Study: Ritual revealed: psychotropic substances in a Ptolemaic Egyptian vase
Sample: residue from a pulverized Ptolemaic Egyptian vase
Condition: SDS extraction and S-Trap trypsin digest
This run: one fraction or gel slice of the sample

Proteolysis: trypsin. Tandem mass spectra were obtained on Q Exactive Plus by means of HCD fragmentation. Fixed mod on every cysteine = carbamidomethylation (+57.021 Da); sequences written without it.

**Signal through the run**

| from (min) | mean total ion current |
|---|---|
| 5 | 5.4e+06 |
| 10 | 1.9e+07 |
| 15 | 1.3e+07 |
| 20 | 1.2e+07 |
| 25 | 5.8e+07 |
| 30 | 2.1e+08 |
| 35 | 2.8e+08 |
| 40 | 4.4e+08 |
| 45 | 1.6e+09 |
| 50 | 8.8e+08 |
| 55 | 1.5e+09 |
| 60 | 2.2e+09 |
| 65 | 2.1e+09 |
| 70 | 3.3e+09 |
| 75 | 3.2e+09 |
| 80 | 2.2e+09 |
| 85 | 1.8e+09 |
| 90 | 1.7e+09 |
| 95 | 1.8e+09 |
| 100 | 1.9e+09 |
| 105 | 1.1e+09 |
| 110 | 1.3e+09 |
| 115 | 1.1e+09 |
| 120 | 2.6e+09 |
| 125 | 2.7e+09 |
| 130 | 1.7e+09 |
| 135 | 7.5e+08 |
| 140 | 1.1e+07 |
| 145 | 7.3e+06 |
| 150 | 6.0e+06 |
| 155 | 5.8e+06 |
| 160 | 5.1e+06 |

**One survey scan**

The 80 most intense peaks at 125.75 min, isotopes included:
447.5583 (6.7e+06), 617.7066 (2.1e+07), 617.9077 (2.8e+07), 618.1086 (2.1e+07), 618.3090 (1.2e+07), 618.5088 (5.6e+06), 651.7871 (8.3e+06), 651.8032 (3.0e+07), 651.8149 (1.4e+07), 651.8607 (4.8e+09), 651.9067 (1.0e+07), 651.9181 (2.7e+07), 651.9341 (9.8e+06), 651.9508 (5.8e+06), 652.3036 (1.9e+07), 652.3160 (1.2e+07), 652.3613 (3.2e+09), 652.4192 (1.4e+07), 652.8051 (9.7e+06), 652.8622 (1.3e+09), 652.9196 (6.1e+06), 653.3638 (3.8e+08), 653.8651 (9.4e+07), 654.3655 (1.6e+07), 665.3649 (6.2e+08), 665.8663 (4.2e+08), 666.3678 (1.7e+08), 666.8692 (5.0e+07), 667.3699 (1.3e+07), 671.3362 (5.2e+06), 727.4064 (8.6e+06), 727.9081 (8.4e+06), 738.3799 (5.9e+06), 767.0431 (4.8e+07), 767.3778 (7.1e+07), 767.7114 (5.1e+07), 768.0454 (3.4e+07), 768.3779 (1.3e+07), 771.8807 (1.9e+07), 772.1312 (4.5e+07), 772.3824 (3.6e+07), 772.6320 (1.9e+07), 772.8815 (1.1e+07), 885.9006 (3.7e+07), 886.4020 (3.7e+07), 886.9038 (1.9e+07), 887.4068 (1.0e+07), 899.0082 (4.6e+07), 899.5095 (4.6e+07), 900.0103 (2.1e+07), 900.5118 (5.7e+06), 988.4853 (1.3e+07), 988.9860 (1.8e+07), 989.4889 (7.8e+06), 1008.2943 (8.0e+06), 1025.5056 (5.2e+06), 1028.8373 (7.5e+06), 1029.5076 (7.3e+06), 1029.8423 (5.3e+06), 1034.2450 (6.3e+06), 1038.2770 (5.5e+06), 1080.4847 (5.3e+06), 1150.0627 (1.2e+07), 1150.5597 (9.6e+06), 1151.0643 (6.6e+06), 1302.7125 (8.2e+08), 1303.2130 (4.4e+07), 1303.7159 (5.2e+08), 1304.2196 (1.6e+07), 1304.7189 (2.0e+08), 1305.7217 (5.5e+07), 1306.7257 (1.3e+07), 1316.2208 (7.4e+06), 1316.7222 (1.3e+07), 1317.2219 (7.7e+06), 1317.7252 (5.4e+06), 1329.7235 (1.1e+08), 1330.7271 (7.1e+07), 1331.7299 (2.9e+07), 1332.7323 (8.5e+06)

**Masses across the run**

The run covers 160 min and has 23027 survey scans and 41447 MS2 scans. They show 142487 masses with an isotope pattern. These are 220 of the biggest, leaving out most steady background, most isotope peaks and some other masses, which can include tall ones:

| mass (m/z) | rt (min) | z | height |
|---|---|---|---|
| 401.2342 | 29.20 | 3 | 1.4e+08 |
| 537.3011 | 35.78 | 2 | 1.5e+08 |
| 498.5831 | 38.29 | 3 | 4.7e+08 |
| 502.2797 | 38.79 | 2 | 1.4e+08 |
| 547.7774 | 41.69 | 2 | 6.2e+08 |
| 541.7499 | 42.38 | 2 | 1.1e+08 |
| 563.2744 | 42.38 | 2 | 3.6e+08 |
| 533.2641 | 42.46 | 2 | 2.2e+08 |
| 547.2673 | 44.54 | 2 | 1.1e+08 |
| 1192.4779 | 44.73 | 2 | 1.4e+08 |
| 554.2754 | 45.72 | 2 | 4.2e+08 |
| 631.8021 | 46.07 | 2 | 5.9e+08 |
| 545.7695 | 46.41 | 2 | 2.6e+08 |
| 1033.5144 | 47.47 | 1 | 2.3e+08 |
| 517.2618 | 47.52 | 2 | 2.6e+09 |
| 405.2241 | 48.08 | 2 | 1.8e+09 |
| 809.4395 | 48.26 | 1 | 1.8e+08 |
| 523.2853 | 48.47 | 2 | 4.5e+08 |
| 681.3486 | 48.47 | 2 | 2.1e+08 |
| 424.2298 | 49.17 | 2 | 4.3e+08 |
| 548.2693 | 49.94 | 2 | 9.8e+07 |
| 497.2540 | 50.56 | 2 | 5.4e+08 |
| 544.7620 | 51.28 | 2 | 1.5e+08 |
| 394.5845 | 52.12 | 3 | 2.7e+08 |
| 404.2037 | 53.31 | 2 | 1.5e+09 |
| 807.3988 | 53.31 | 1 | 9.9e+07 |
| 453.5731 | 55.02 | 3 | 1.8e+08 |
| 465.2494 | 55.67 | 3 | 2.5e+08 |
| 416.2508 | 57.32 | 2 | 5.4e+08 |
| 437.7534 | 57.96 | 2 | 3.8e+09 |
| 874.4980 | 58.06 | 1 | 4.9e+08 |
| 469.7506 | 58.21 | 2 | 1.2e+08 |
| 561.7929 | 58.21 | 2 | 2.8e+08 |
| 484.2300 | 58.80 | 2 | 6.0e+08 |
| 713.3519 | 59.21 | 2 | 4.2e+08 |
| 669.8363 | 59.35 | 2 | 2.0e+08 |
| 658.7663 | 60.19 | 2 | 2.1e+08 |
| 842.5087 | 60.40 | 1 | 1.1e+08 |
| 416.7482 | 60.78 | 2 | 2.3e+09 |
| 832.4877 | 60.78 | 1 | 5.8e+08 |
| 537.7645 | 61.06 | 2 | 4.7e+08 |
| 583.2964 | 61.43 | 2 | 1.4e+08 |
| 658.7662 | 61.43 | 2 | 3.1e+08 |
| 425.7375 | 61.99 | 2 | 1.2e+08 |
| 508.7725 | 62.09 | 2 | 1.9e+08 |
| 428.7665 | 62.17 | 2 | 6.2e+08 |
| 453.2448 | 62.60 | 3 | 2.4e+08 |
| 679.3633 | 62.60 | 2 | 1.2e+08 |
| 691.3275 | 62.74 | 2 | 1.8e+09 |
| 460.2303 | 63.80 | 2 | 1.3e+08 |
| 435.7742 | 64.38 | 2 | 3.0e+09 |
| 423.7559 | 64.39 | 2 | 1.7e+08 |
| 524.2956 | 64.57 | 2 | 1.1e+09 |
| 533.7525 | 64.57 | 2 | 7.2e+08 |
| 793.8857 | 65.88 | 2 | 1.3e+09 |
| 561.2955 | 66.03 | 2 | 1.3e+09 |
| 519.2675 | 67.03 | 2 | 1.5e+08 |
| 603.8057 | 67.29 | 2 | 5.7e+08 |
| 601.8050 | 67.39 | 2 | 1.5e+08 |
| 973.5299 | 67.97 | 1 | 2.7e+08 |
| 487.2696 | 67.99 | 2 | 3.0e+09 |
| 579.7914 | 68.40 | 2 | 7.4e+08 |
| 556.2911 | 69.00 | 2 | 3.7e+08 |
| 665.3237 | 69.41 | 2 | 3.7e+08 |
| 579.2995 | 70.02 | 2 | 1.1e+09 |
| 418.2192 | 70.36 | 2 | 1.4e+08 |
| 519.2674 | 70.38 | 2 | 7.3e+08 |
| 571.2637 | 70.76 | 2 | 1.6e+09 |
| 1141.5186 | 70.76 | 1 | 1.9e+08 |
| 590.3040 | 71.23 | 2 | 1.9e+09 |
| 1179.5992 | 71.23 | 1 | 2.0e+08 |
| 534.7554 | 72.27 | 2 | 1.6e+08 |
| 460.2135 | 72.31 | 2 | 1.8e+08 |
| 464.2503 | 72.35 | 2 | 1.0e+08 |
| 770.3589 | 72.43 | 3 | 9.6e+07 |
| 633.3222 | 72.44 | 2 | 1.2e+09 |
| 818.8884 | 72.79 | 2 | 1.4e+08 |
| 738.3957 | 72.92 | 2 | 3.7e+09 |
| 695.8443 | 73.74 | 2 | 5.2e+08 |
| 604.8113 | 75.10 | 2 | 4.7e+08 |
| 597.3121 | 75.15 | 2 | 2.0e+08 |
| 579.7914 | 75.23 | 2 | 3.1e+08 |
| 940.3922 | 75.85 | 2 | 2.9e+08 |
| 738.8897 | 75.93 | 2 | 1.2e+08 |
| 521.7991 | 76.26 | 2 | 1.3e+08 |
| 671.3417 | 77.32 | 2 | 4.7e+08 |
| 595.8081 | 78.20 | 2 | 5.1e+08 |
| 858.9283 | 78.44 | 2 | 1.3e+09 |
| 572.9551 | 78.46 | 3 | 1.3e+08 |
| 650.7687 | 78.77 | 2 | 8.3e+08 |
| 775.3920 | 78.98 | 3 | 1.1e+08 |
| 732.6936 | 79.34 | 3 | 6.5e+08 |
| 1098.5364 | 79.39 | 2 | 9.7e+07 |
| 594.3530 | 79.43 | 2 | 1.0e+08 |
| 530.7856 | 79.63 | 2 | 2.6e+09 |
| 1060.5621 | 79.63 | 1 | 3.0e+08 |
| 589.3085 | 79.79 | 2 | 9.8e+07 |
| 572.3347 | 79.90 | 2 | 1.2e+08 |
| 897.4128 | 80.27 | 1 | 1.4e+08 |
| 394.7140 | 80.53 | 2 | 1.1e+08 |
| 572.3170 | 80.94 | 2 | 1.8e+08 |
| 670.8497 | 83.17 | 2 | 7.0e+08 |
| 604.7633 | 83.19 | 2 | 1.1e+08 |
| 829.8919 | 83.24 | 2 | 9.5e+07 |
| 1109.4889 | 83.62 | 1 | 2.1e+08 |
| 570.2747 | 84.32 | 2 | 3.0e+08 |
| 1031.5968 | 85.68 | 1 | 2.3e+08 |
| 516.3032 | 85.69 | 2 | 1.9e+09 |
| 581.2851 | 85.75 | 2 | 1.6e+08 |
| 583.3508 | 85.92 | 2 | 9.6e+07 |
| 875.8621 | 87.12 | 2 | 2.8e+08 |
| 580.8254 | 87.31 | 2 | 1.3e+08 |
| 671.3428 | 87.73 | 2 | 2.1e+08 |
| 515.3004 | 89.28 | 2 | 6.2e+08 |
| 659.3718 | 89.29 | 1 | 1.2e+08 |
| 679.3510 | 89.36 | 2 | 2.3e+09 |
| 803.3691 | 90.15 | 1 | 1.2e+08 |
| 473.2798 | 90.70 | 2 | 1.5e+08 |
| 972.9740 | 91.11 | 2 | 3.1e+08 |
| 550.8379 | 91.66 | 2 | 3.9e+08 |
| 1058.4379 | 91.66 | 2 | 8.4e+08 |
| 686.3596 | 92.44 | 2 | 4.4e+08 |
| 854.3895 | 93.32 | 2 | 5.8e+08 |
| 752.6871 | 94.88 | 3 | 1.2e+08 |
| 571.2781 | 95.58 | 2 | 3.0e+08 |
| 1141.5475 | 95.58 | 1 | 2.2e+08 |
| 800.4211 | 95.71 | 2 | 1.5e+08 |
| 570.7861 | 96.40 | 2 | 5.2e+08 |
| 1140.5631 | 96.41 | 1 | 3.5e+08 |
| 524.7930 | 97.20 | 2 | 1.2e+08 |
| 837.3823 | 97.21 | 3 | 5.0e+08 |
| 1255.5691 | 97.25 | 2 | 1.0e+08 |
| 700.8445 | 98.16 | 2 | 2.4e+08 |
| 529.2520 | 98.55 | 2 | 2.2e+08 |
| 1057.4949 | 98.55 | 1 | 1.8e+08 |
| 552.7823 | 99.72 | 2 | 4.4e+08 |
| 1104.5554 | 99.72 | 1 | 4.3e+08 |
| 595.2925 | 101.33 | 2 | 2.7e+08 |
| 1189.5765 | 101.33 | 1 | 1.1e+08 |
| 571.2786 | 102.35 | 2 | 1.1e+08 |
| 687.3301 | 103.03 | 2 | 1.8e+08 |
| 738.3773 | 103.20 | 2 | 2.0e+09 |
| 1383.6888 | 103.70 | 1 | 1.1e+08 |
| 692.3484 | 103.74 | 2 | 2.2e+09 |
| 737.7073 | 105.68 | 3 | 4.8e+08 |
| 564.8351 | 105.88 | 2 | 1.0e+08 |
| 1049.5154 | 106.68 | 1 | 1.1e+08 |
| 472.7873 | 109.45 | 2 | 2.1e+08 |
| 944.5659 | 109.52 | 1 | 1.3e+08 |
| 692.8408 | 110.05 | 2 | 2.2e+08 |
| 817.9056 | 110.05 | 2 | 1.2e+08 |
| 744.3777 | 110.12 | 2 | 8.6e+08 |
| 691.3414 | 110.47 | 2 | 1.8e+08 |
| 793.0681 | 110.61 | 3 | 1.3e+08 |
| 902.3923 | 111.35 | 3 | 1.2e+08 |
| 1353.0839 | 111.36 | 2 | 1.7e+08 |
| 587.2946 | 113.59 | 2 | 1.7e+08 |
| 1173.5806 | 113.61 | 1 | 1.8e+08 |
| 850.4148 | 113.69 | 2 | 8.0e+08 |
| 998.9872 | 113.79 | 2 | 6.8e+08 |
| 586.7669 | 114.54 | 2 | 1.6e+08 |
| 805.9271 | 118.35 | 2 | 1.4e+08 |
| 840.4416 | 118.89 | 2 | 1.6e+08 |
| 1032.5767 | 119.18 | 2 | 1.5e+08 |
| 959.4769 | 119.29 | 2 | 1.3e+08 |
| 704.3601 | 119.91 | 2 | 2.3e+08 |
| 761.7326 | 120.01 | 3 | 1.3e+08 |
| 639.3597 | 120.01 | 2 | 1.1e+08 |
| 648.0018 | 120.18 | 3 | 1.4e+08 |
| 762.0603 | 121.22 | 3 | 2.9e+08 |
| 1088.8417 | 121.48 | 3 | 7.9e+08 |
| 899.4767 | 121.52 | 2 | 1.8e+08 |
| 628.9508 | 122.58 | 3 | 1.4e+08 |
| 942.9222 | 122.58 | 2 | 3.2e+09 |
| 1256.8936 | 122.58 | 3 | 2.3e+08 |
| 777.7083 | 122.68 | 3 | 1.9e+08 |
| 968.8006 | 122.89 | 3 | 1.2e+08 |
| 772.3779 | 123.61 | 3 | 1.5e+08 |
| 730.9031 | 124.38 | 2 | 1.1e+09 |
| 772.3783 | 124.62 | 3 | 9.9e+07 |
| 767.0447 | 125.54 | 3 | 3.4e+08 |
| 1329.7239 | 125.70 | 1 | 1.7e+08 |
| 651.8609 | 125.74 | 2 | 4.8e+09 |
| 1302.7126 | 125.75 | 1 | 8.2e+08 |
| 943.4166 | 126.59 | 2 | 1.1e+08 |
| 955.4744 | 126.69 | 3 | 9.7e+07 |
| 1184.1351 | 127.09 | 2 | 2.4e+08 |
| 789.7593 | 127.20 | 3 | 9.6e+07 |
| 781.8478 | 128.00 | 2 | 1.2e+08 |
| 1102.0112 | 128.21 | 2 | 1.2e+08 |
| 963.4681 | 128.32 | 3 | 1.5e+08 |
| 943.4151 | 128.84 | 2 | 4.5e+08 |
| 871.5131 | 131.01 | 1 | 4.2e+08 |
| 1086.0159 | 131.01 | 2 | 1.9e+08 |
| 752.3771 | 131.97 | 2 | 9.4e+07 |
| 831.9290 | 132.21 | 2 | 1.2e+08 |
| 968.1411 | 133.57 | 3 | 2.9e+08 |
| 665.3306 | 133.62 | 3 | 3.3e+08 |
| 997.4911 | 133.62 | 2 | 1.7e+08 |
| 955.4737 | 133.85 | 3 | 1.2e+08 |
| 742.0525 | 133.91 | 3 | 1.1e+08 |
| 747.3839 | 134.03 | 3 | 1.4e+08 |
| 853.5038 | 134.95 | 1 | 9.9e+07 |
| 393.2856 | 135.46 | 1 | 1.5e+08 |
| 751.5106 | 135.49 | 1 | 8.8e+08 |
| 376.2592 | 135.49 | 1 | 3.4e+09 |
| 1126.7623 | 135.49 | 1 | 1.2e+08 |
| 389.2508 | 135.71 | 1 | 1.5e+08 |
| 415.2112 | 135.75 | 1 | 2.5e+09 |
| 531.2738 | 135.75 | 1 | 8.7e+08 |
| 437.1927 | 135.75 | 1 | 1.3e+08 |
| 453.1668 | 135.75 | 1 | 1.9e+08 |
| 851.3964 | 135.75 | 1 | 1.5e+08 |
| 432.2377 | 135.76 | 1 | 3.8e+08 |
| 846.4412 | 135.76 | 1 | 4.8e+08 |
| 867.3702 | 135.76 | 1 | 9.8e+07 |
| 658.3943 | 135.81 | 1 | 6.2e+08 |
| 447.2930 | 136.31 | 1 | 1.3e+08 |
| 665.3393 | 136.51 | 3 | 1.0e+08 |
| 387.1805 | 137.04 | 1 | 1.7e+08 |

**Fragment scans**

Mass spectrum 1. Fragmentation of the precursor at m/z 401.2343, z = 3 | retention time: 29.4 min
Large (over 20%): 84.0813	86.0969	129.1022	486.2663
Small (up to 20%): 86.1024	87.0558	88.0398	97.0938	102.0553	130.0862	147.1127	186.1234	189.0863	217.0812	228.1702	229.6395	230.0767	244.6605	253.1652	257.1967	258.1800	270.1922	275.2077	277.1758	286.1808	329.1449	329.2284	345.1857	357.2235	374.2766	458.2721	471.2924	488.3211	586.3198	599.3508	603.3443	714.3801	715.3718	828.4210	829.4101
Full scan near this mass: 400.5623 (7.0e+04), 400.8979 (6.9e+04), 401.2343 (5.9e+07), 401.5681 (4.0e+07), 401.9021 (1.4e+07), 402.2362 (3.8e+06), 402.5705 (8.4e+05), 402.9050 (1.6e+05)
What each peak is:
m/z 147.11: y1 +K
m/z 275.21: y2 +K
m/z 374.28: y3 +V
m/z 488.32: y4 +N
m/z 244.66: y4++
m/z 603.34: y5 +D
m/z 270.19: b2 +LR
m/z 357.22: b3 +S
m/z 486.27: b4 +E
m/z 599.35: b5 +I
m/z 714.38: b6 +D
m/z 828.42: b7 +N
m/z 129.10: y1-H2O
m/z 130.09: y1-NH3
m/z 257.20: y2-H2O
m/z 258.18: y2-NH3
m/z 471.29: y4-NH3
m/z 586.32: y5-NH3
m/z 253.17: b2-NH3
m/z 329.23: a3
m/z 458.27: a4
m/z 189.09: internal-SE-CO
m/z 217.08: internal-SE
m/z 228.17: internal-VK
m/z 230.08: internal-DN
m/z 329.14: internal-DNV
m/z 84.08: immonium K-NH3
m/z 86.10: immonium L/I
m/z 87.06: immonium N
m/z 88.04: immonium D
m/z 102.06: immonium E
Likeliest peptide: LRSEIDNVKK [secure]

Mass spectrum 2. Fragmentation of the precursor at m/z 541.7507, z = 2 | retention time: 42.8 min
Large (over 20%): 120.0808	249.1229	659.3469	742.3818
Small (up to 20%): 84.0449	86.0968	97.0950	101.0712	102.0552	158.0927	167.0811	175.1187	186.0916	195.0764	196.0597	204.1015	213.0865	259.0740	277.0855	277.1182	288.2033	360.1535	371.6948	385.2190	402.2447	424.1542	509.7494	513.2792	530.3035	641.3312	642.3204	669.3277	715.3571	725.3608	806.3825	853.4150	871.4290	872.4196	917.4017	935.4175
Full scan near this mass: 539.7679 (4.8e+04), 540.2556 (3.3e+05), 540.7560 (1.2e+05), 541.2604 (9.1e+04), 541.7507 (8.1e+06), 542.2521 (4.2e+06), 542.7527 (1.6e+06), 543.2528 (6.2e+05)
What each peak is:
m/z 175.12: y1 +R
m/z 288.20: y2 +L
m/z 402.24: y3 +N
m/z 530.30: y4 +Q
m/z 659.35: y5 +E
m/z 806.38: y6 +M(ox)
m/z 935.42: y7 +E
m/z 277.12: b2 +FE
m/z 424.15: b3 +M(ox)
m/z 158.09: y1-NH3
m/z 385.22: y3-NH3
m/z 513.28: y4-NH3
m/z 641.33: y5-H2O
m/z 642.32: y5-NH3
m/z 742.38: y6-CH4SO
m/z 871.43: y7-CH4SO
m/z 360.15: b3-CH4SO
m/z 249.12: a2
m/z 509.75: precursor-CH4SO++
m/z 259.07: internal-EM(ox)-H2O
m/z 277.09: internal-EM(ox)
m/z 84.04: immonium E-H2O
m/z 86.10: immonium L/I
m/z 101.07: immonium Q
m/z 102.06: immonium E
m/z 120.08: immonium F
Likeliest peptide: FEM(ox)EQNLR [secure]

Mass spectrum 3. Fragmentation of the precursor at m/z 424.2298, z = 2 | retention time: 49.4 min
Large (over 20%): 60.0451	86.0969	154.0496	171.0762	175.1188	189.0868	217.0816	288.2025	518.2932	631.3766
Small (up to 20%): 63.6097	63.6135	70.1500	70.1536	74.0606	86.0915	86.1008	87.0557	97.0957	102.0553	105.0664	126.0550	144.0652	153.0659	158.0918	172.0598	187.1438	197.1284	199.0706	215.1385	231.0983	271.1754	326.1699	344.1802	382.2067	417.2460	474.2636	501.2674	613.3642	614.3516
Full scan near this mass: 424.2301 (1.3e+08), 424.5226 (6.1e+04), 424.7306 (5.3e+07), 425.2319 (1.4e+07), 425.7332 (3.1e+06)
What each peak is:
m/z 175.12: y1 +R
m/z 288.20: y2 +L
m/z 417.25: y3 +E
m/z 518.29: y4 +T
m/z 631.38: y5 +I
m/z 217.08: b2 +SE
m/z 158.09: y1-NH3
m/z 271.18: y2-NH3
m/z 501.27: y4-NH3
m/z 613.36: y5-H2O
m/z 614.35: y5-NH3
m/z 199.07: b2-H2O
m/z 60.05: a1
m/z 189.09: a2
m/z 187.14: internal-IT-CO
m/z 197.13: internal-IT-H2O
m/z 215.14: internal-IT
m/z 231.10: internal-TE
m/z 326.17: internal-EIT-H2O
m/z 344.18: internal-EIT
m/z 74.06: immonium T
m/z 86.10: immonium L/I
m/z 102.06: immonium E
Likeliest peptide: SEITELR [secure]

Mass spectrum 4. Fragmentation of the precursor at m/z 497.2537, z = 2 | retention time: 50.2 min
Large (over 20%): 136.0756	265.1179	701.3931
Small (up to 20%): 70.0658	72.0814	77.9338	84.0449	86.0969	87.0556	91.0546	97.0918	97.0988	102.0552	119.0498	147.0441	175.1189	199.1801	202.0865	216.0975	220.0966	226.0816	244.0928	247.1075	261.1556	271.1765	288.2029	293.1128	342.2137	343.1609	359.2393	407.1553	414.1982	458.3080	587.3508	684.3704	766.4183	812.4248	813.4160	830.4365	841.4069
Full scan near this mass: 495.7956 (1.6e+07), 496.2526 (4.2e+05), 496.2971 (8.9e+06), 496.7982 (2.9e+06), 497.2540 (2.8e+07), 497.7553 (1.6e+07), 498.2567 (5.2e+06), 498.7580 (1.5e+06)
What each peak is:
m/z 175.12: y1 +R
m/z 288.20: y2 +L
m/z 359.24: y3 +A
m/z 458.31: y4 +V
m/z 587.35: y5 +E
m/z 701.39: y6 +N
m/z 830.44: y7 +E
m/z 293.11: b2 +YE
m/z 407.16: b3 +N
m/z 271.18: y2-NH3
m/z 342.21: y3-NH3
m/z 684.37: y6-NH3
m/z 812.42: y7-H2O
m/z 813.42: y7-NH3
m/z 265.12: a2
m/z 216.10: internal-EN-CO
m/z 226.08: internal-EN-H2O
m/z 244.09: internal-EN
m/z 343.16: internal-NEV
m/z 414.20: internal-NEVA
m/z 72.08: immonium V
m/z 84.04: immonium E-H2O
m/z 86.10: immonium L/I
m/z 87.06: immonium N
m/z 102.06: immonium E
m/z 136.08: immonium Y
Likeliest peptide: YENEVALR [secure]

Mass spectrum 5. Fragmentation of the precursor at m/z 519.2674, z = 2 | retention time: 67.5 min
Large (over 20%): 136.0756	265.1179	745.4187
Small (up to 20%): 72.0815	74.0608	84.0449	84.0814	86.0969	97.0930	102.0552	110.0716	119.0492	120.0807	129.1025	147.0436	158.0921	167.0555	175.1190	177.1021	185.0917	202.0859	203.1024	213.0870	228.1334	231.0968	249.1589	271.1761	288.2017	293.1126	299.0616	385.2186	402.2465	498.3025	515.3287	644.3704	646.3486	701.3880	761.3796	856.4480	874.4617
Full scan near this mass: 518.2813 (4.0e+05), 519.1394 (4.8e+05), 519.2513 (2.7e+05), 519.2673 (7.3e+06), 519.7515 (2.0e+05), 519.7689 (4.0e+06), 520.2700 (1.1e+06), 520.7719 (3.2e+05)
What each peak is:
m/z 175.12: y1 +R
m/z 288.20: y2 +L
m/z 402.25: y3 +N
m/z 515.33: y4 +L
m/z 644.37: y5 +E
m/z 745.42: y6 +T
m/z 874.46: y7 +E
m/z 293.11: b2 +YE
m/z 158.09: y1-NH3
m/z 271.18: y2-NH3
m/z 385.22: y3-NH3
m/z 498.30: y4-NH3
m/z 856.45: y7-H2O
m/z 265.12: a2
m/z 203.10: internal-ET-CO
m/z 213.09: internal-ET-H2O
m/z 228.13: internal-LN
m/z 231.10: internal-ET
m/z 74.06: immonium T
m/z 84.04: immonium E-H2O
m/z 86.10: immonium L/I
m/z 102.06: immonium E
m/z 136.08: immonium Y
Likeliest peptide: YETELNLR [secure]

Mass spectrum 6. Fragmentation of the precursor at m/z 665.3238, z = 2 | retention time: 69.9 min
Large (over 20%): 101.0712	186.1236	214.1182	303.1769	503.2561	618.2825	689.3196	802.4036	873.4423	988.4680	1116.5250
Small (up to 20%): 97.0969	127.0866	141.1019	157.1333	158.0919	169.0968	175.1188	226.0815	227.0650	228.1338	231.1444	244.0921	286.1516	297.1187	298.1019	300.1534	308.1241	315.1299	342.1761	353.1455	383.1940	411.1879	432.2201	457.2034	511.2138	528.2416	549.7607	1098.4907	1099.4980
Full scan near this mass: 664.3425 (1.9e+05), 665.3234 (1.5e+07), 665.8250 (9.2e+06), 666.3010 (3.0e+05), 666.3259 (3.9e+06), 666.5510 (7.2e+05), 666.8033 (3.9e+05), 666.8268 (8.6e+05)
What each peak is:
m/z 175.12: y1 +R
m/z 303.18: y2 +Q
m/z 432.22: y3 +E
m/z 503.26: y4 +A
m/z 618.28: y5 +D
m/z 689.32: y6 +A
m/z 802.40: y7 +I
m/z 873.44: y8 +A
m/z 988.47: y9 +D
m/z 1116.53: y10 +Q
m/z 214.12: b2 +NV
m/z 342.18: b3 +Q
m/z 457.20: b4 +D
m/z 528.24: b5 +A
m/z 158.09: y1-NH3
m/z 286.15: y2-NH3
m/z 1099.50: y10-NH3
m/z 549.76: y10-H2O++
m/z 511.21: b5-NH3
m/z 186.12: a2
m/z 228.13: internal-VQ
m/z 244.09: internal-QD
m/z 300.15: internal-DAI
m/z 315.13: internal-QDA
m/z 101.07: immonium Q
Likeliest peptide: NVQDAIADAEQR [secure]

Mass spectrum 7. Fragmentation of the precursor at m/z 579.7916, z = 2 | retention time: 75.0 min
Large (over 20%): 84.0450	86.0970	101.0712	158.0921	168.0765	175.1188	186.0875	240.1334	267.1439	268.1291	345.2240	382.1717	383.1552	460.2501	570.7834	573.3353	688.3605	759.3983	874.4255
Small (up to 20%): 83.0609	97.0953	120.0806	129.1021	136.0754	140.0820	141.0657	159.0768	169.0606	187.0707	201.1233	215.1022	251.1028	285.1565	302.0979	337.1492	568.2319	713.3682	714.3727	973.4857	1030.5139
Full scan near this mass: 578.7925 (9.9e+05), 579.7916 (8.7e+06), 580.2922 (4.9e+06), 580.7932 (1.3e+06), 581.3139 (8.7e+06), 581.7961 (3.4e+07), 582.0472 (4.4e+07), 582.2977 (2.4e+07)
What each peak is:
m/z 175.12: y1 +R
m/z 345.22: y3 +GL
m/z 460.25: y4 +N(deam)
m/z 573.34: y5 +I
m/z 688.36: y6 +D
m/z 759.40: y7 +A
m/z 874.43: y8 +D
m/z 973.49: y9 +V
m/z 1030.51: y10 +G
m/z 186.09: b2 +QG
m/z 285.16: b3 +V
m/z 168.08: b2-H2O
m/z 169.06: b2-NH3
m/z 267.14: b3-H2O
m/z 268.13: b3-NH3
m/z 382.17: b4-H2O
m/z 383.16: b4-NH3
m/z 568.23: b6-H2O
m/z 101.07: a1
m/z 158.09: a2
m/z 570.78: precursor-H2O++
m/z 159.08: internal-DA-CO
m/z 187.07: internal-DA
m/z 215.10: internal-VD
m/z 302.10: internal-DAD
m/z 84.05: immonium Q-NH3
m/z 86.10: immonium L/I
Likeliest peptide: QGVDADIN(deam)GLR [secure]

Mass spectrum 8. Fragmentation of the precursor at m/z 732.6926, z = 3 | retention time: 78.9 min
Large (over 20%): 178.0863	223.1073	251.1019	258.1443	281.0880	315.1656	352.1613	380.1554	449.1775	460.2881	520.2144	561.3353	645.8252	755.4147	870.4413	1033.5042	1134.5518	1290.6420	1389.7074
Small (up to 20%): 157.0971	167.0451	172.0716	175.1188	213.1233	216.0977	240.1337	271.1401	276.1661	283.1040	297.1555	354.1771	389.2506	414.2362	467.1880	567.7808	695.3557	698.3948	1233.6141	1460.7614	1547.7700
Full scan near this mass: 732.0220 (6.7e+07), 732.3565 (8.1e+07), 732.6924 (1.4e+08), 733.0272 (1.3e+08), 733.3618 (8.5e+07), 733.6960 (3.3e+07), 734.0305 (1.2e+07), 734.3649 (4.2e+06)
What each peak is:
m/z 175.12: y1 +R
m/z 276.17: y2 +T
m/z 389.25: y3 +L
m/z 460.29: y4 +A
m/z 561.34: y5 +T
m/z 698.39: y6 +H
m/z 755.41: y7 +G
m/z 870.44: y8 +D
m/z 1033.50: y9 +Y
m/z 1134.55: y10 +T
m/z 567.78: y10++
m/z 1233.61: y11 +V
m/z 1290.64: y12 +G
m/z 645.83: y12++
m/z 1389.71: y13 +V
m/z 695.36: y13++
m/z 1547.77: y15 +SA
m/z 251.10: b2 +YS
m/z 223.11: a2
m/z 157.10: internal-VG
m/z 172.07: internal-GN
m/z 216.10: internal-SQ
m/z 240.13: internal-VSA-H2O
m/z 258.14: internal-VSA
m/z 271.14: internal-GNV
m/z 315.17: internal-SAVG
Likeliest peptide: YSQGNVSAVGVTYDGHTALTR [secure]

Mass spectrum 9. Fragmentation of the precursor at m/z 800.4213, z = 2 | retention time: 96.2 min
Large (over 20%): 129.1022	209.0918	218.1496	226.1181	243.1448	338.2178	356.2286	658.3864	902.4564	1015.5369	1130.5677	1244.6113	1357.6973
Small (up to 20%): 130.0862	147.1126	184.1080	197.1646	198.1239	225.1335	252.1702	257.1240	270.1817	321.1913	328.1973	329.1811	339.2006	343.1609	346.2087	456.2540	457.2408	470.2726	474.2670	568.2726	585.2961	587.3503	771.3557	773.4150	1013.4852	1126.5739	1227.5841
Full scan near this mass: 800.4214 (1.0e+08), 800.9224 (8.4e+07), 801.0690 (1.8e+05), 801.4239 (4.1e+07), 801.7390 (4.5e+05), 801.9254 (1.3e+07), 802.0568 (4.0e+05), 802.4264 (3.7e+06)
What each peak is:
m/z 147.11: y1 +K
m/z 218.15: y2 +A
m/z 346.21: y3 +Q
m/z 474.27: y4 +Q
m/z 587.35: y5 +L
m/z 658.39: y6 +A
m/z 773.42: y7 +D
m/z 902.46: y8 +E
m/z 1015.54: y9 +L
m/z 1130.57: y10 +D
m/z 1244.61: y11 +N
m/z 1357.70: y12 +L
m/z 243.14: b2 +NK
m/z 356.23: b3 +L
m/z 470.27: b4 +N
m/z 585.30: b5 +D
m/z 1013.49: b9
m/z 1126.57: b10 +L
m/z 129.10: y1-H2O
m/z 130.09: y1-NH3
m/z 328.20: y3-H2O
m/z 329.18: y3-NH3
m/z 456.25: y4-H2O
m/z 457.24: y4-NH3
m/z 1227.58: y11-NH3
m/z 225.13: b2-H2O
m/z 226.12: b2-NH3
m/z 338.22: b3-H2O
m/z 339.20: b3-NH3
m/z 568.27: b5-NH3
m/z 257.12: internal-QQ
m/z 343.16: internal-LND
Likeliest peptide: NKLNDLEDALQQAK [secure]

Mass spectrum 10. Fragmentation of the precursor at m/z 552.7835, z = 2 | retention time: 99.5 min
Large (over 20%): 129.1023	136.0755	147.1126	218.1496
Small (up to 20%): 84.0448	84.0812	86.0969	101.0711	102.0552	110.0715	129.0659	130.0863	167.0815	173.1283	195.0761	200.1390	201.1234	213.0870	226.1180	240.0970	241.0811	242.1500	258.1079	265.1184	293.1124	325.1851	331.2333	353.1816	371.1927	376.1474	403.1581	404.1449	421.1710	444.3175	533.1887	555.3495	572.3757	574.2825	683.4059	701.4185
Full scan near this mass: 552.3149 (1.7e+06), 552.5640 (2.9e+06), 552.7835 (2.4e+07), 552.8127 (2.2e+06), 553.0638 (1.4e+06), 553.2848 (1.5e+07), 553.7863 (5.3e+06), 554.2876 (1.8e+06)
What each peak is:
m/z 147.11: y1 +K
m/z 218.15: y2 +A
m/z 331.23: y3 +I
m/z 444.32: y4 +L
m/z 572.38: y5 +Q
m/z 701.42: y6 +E
m/z 241.08: b2 +(pyro)-QE
m/z 404.14: b3 +Y
m/z 533.19: b4 +E
m/z 129.10: y1-H2O
m/z 130.09: y1-NH3
m/z 200.14: y2-H2O
m/z 201.12: y2-NH3
m/z 555.35: y5-NH3
m/z 683.41: y6-H2O
m/z 84.04: a1
m/z 213.09: a2
m/z 376.15: a3
m/z 240.10: internal-EQ-H2O
m/z 242.15: internal-QL
m/z 258.11: internal-EQ
m/z 265.12: internal-EY-CO
m/z 293.11: internal-EY
m/z 353.18: internal-EQL-H2O
m/z 371.19: internal-EQL
m/z 403.16: internal-YEQ-H2O
m/z 421.17: internal-YEQ
m/z 84.08: immonium K-NH3
m/z 86.10: immonium L/I
m/z 101.07: immonium Q
m/z 102.06: immonium E
m/z 136.08: immonium Y
Likeliest peptide: (pyro)-QEYEQLIAK [secure]

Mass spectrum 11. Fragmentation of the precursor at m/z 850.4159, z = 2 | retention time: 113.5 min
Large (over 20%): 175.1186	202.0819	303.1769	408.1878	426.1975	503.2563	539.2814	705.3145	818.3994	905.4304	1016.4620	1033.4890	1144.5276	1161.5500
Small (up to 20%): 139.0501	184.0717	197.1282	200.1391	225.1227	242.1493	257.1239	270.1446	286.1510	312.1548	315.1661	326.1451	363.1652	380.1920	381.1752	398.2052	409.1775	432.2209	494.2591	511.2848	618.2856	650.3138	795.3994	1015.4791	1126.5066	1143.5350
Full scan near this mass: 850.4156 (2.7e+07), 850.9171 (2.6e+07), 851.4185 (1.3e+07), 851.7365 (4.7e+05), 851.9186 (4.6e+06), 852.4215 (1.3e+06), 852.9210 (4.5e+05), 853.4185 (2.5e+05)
What each peak is:
m/z 175.12: y1 +R
m/z 303.18: y2 +Q
m/z 432.22: y3 +E
m/z 503.26: y4 +A
m/z 618.29: y5 +D
m/z 705.31: y6 +S
m/z 818.40: y7 +I
m/z 905.43: y8 +S
m/z 1033.49: y9 +Q
m/z 1161.55: y10 +Q
m/z 225.12: b2 +(pyro)-QI
m/z 312.15: b3 +S
m/z 426.20: b4 +N
m/z 539.28: b5 +L
m/z 795.40: b7 +QQ
m/z 286.15: y2-NH3
m/z 1015.48: y9-H2O
m/z 1016.46: y9-NH3
m/z 1143.54: y10-H2O
m/z 1144.53: y10-NH3
m/z 408.19: b4-H2O
m/z 650.31: b6-NH3
m/z 197.13: a2
m/z 398.21: a4
m/z 511.28: a5
m/z 184.07: internal-SN-H2O
m/z 202.08: internal-SN
m/z 242.15: internal-LQ
m/z 257.12: internal-QQ
m/z 315.17: internal-ISN
Likeliest peptide: (pyro)-QISNLQQSISDAEQR [secure]

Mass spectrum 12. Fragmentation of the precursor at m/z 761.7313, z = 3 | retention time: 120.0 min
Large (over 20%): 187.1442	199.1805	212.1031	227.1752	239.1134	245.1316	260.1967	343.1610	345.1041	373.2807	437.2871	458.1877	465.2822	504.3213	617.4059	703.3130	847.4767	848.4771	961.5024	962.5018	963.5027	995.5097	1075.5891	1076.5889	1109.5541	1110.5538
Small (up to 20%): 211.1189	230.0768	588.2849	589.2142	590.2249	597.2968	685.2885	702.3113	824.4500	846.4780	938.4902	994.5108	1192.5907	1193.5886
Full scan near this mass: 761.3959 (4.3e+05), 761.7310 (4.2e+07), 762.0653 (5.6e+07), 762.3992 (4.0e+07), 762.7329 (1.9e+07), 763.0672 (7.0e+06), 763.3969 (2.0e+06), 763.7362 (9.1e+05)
What each peak is:
m/z 260.20: y2 +IK
m/z 373.28: y3 +L
m/z 187.14: y3++
m/z 504.32: y4 +M
m/z 617.41: y5 +I
m/z 846.48: y7 +ND
m/z 961.50: y8 +D
m/z 227.18: b2 +II
m/z 465.28: b4 +TH
m/z 994.51: b9
m/z 199.18: a2
m/z 437.29: a4
m/z 343.16: internal-LDN
m/z 345.10: internal-DND
m/z 458.19: internal-LDND
Likeliest peptide: IITHPNFNGNTLDNDIMLIK [probable]

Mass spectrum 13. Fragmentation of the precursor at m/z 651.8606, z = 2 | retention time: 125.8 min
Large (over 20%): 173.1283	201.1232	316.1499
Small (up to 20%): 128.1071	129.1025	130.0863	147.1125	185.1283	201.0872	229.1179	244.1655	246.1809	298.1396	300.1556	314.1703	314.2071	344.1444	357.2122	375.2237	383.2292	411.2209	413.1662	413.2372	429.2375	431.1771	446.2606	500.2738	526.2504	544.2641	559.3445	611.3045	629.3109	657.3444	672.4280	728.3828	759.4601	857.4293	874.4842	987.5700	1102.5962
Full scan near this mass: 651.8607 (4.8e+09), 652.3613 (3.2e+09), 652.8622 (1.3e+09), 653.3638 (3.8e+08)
What each peak is:
m/z 147.11: y1 +K
m/z 246.18: y2 +V
m/z 375.22: y3 +E
m/z 446.26: y4 +A
m/z 559.34: y5 +I
m/z 672.43: y6 +I
m/z 759.46: y7 +S
m/z 874.48: y8 +D
m/z 987.57: y9 +L
m/z 1102.60: y10 +D
m/z 201.12: b2 +SL
m/z 316.15: b3 +D
m/z 429.24: b4 +L
m/z 544.26: b5 +D
m/z 129.10: y1-H2O
m/z 130.09: y1-NH3
m/z 357.21: y3-H2O
m/z 298.14: b3-H2O
m/z 411.22: b4-H2O
m/z 526.25: b5-H2O
m/z 173.13: a2
m/z 185.13: internal-IA
m/z 201.09: internal-AE
m/z 229.12: internal-LD
m/z 300.16: internal-AEV
m/z 314.17: internal-IAE
m/z 314.21: internal-SII
m/z 344.14: internal-DLD
m/z 413.24: internal-IAEV
m/z 431.18: internal-DLDS
Likeliest peptide: SLDLDSIIAEVK [secure]

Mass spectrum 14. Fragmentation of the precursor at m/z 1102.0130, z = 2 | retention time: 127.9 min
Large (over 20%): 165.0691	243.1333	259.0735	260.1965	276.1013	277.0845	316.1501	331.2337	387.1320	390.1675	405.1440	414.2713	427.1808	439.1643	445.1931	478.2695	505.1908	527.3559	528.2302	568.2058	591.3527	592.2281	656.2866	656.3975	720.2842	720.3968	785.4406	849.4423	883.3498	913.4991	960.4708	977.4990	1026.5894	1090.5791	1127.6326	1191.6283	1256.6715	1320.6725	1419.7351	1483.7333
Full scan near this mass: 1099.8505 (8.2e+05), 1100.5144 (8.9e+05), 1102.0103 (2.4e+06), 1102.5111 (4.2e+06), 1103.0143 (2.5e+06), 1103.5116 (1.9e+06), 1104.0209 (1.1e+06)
What each peak is:
m/z 260.20: y2 +LK
m/z 331.23: y3 +A
m/z 478.27: y4 +M(ox)
m/z 591.35: y5 +L
m/z 720.40: y6 +E
m/z 849.44: y7 +E
m/z 977.50: y8 +Q
m/z 1090.58: y9 +L
m/z 1191.63: y10 +T
m/z 1320.67: y11 +E
m/z 1483.73: y12 +Y
m/z 316.15: b3 +SDL
m/z 445.19: b4 +E
m/z 592.23: b5 +M(ox)
m/z 720.28: b6 +Q
m/z 883.35: b7 +Y
m/z 414.27: y4-CH4SO
m/z 527.36: y5-CH4SO
m/z 656.40: y6-CH4SO
m/z 785.44: y7-CH4SO
m/z 913.50: y8-CH4SO
m/z 960.47: y8-NH3
m/z 1026.59: y9-CH4SO
m/z 1127.63: y10-CH4SO
m/z 1256.67: y11-CH4SO
m/z 1419.74: y12-CH4SO
m/z 427.18: b4-H2O
m/z 528.23: b5-CH4SO
m/z 656.29: b6-CH4SO
m/z 243.13: internal-LE
m/z 259.07: internal-EM(ox)-H2O
m/z 276.10: internal-M(ox)Q
m/z 277.08: internal-EM(ox)
m/z 387.13: internal-EM(ox)Q-H2O
m/z 390.17: internal-LEM(ox)
m/z 405.14: internal-EM(ox)Q
m/z 439.16: internal-M(ox)QY
m/z 568.21: internal-EM(ox)QY
Likeliest peptide: SDLEM(ox)QYETLQEELM(ox)ALK [secure]

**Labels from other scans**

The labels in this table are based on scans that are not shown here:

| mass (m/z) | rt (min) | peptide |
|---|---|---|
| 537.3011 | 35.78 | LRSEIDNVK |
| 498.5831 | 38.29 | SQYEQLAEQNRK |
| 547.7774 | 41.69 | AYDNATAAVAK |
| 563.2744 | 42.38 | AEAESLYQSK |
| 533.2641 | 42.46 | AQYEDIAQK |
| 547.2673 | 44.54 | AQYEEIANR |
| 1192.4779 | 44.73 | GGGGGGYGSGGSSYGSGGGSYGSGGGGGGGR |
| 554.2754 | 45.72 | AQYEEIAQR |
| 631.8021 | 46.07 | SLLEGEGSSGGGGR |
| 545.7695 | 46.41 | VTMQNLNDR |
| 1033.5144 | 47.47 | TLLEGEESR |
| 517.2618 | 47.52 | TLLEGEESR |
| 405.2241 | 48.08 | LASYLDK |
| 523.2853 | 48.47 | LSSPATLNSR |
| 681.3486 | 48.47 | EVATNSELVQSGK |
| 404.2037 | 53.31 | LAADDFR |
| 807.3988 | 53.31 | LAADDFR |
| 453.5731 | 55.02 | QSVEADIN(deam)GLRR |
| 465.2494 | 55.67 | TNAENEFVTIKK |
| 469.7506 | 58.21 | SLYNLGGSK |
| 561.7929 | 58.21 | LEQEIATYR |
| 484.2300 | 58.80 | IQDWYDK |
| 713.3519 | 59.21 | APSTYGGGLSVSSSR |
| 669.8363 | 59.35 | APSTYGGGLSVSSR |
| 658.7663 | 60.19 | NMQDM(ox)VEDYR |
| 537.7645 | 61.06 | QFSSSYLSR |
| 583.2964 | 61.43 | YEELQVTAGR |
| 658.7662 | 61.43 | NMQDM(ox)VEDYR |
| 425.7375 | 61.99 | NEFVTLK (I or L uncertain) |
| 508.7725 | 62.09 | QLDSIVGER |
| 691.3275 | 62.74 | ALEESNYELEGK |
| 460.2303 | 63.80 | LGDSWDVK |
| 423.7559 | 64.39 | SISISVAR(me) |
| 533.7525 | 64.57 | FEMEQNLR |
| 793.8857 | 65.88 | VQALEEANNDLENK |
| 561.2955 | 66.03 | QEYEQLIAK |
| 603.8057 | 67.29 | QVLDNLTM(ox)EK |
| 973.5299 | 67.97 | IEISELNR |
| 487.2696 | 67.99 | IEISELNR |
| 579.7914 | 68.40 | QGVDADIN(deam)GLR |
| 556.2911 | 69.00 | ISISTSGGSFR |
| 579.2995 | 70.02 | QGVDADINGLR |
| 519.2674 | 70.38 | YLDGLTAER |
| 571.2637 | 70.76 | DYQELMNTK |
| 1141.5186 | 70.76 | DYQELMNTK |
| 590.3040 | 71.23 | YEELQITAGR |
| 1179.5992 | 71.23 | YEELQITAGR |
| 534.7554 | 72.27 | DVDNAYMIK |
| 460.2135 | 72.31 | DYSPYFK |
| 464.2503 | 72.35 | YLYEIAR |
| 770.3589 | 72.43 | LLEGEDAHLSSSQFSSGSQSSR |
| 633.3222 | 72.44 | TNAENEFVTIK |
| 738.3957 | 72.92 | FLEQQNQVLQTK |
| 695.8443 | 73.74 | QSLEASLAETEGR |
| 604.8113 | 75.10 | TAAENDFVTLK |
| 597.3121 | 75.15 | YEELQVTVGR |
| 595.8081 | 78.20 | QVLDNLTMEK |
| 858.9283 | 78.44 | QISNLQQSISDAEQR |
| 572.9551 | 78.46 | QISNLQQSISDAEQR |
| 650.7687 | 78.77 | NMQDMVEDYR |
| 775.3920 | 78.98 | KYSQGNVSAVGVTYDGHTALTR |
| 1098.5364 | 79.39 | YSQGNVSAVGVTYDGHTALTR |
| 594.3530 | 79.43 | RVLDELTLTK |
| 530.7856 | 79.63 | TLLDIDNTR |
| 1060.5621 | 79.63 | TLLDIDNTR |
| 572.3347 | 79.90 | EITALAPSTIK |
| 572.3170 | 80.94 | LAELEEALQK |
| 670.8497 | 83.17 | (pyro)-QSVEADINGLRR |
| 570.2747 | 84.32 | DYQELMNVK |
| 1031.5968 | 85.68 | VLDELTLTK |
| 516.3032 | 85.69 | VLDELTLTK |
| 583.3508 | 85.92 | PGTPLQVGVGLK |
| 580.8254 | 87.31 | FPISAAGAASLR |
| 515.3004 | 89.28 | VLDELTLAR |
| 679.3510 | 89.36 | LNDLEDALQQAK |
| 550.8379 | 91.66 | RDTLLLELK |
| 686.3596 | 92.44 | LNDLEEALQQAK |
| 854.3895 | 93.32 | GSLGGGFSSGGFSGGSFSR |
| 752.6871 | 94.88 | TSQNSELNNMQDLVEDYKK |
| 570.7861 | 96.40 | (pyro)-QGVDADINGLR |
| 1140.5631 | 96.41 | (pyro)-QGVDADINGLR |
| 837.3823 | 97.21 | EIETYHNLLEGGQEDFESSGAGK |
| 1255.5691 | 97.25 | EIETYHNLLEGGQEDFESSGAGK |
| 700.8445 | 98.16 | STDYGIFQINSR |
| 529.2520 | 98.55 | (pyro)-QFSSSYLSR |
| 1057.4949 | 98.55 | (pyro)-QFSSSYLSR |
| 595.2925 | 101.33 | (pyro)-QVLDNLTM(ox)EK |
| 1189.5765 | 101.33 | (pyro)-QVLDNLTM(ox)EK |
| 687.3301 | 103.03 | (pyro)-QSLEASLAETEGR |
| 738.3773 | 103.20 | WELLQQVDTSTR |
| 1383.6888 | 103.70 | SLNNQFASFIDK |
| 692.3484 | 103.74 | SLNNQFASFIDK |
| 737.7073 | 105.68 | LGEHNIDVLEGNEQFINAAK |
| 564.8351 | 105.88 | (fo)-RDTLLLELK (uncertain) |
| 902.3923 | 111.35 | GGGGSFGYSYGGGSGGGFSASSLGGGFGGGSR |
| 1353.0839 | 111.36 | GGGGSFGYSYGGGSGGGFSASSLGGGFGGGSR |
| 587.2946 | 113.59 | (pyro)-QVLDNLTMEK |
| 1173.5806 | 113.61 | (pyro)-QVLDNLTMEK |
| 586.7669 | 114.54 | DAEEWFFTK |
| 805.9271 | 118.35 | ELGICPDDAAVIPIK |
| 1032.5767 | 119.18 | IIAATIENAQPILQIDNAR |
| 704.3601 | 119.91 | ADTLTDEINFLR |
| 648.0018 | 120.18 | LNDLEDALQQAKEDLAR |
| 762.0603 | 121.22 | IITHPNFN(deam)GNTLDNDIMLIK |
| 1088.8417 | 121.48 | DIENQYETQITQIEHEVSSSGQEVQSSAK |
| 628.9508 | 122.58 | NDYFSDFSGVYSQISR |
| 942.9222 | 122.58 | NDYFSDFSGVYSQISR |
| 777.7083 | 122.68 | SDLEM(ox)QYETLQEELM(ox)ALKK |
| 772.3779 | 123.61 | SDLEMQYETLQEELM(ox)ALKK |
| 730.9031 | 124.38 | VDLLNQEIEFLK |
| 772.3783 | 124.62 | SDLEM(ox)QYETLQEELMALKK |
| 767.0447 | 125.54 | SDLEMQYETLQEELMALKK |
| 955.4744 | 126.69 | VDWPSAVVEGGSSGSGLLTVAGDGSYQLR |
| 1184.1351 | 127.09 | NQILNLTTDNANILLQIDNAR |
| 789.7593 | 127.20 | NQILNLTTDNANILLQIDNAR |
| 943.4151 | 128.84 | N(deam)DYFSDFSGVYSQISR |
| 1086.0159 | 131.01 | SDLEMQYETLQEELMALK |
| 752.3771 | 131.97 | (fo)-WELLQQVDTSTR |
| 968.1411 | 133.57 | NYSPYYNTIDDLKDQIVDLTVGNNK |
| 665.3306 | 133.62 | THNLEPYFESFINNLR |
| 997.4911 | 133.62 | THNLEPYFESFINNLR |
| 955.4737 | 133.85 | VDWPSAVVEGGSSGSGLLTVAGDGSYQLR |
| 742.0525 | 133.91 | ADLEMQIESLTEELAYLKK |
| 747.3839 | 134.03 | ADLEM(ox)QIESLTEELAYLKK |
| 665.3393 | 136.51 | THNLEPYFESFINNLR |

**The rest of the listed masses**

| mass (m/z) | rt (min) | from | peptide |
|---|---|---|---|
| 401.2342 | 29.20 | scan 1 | LRSEIDNVKK |
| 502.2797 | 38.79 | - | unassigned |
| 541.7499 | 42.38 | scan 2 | FEM(ox)EQNLR |
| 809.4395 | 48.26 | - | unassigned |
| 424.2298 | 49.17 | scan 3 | SEITELR |
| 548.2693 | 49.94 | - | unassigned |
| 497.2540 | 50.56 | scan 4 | YENEVALR |
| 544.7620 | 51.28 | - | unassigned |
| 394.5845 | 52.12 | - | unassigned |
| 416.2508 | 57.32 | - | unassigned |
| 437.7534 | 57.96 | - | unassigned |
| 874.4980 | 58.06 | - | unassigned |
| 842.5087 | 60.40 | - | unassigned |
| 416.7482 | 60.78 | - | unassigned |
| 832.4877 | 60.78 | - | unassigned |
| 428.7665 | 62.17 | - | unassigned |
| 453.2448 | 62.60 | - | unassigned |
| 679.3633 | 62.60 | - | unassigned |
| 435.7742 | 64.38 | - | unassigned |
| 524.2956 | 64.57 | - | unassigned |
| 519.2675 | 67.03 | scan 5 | YETELNLR |
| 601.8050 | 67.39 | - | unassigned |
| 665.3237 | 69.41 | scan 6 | NVQDAIADAEQR |
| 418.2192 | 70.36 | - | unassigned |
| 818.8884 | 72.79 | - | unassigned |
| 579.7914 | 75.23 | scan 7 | QGVDADIN(deam)GLR |
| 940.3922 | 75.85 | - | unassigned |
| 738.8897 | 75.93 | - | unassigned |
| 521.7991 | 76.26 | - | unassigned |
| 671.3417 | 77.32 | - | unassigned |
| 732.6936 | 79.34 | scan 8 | YSQGNVSAVGVTYDGHTALTR |
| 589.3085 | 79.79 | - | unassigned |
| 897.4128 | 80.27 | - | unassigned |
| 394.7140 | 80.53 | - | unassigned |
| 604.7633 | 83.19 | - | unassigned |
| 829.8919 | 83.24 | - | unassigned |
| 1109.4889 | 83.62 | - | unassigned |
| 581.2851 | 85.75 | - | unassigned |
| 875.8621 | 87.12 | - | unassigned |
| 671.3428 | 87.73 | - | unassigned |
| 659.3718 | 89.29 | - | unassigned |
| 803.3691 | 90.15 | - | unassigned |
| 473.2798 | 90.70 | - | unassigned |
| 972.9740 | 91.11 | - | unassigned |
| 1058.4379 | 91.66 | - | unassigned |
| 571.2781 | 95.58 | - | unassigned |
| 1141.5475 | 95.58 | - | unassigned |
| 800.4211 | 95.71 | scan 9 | NKLNDLEDALQQAK |
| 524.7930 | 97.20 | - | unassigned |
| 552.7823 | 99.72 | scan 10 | (pyro)-QEYEQLIAK |
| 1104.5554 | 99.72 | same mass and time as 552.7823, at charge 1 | (pyro)-QEYEQLIAK |
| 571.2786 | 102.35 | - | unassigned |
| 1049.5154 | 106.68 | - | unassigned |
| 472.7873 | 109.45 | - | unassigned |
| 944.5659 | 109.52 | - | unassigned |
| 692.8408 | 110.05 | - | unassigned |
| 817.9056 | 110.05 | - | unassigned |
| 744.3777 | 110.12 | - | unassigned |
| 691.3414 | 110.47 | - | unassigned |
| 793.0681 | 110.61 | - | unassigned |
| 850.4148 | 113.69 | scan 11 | (pyro)-QISNLQQSISDAEQR |
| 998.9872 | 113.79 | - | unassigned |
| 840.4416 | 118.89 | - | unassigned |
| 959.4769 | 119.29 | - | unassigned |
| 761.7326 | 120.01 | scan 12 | IITHPNFNGNTLDNDIMLIK |
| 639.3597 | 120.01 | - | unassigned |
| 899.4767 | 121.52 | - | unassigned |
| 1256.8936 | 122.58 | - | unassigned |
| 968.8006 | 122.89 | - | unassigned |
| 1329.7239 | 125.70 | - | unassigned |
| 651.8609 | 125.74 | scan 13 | SLDLDSIIAEVK |
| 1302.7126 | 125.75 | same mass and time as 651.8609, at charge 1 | SLDLDSIIAEVK |
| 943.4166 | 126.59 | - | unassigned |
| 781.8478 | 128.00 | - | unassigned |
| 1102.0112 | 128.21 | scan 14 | SDLEM(ox)QYETLQEELM(ox)ALK |
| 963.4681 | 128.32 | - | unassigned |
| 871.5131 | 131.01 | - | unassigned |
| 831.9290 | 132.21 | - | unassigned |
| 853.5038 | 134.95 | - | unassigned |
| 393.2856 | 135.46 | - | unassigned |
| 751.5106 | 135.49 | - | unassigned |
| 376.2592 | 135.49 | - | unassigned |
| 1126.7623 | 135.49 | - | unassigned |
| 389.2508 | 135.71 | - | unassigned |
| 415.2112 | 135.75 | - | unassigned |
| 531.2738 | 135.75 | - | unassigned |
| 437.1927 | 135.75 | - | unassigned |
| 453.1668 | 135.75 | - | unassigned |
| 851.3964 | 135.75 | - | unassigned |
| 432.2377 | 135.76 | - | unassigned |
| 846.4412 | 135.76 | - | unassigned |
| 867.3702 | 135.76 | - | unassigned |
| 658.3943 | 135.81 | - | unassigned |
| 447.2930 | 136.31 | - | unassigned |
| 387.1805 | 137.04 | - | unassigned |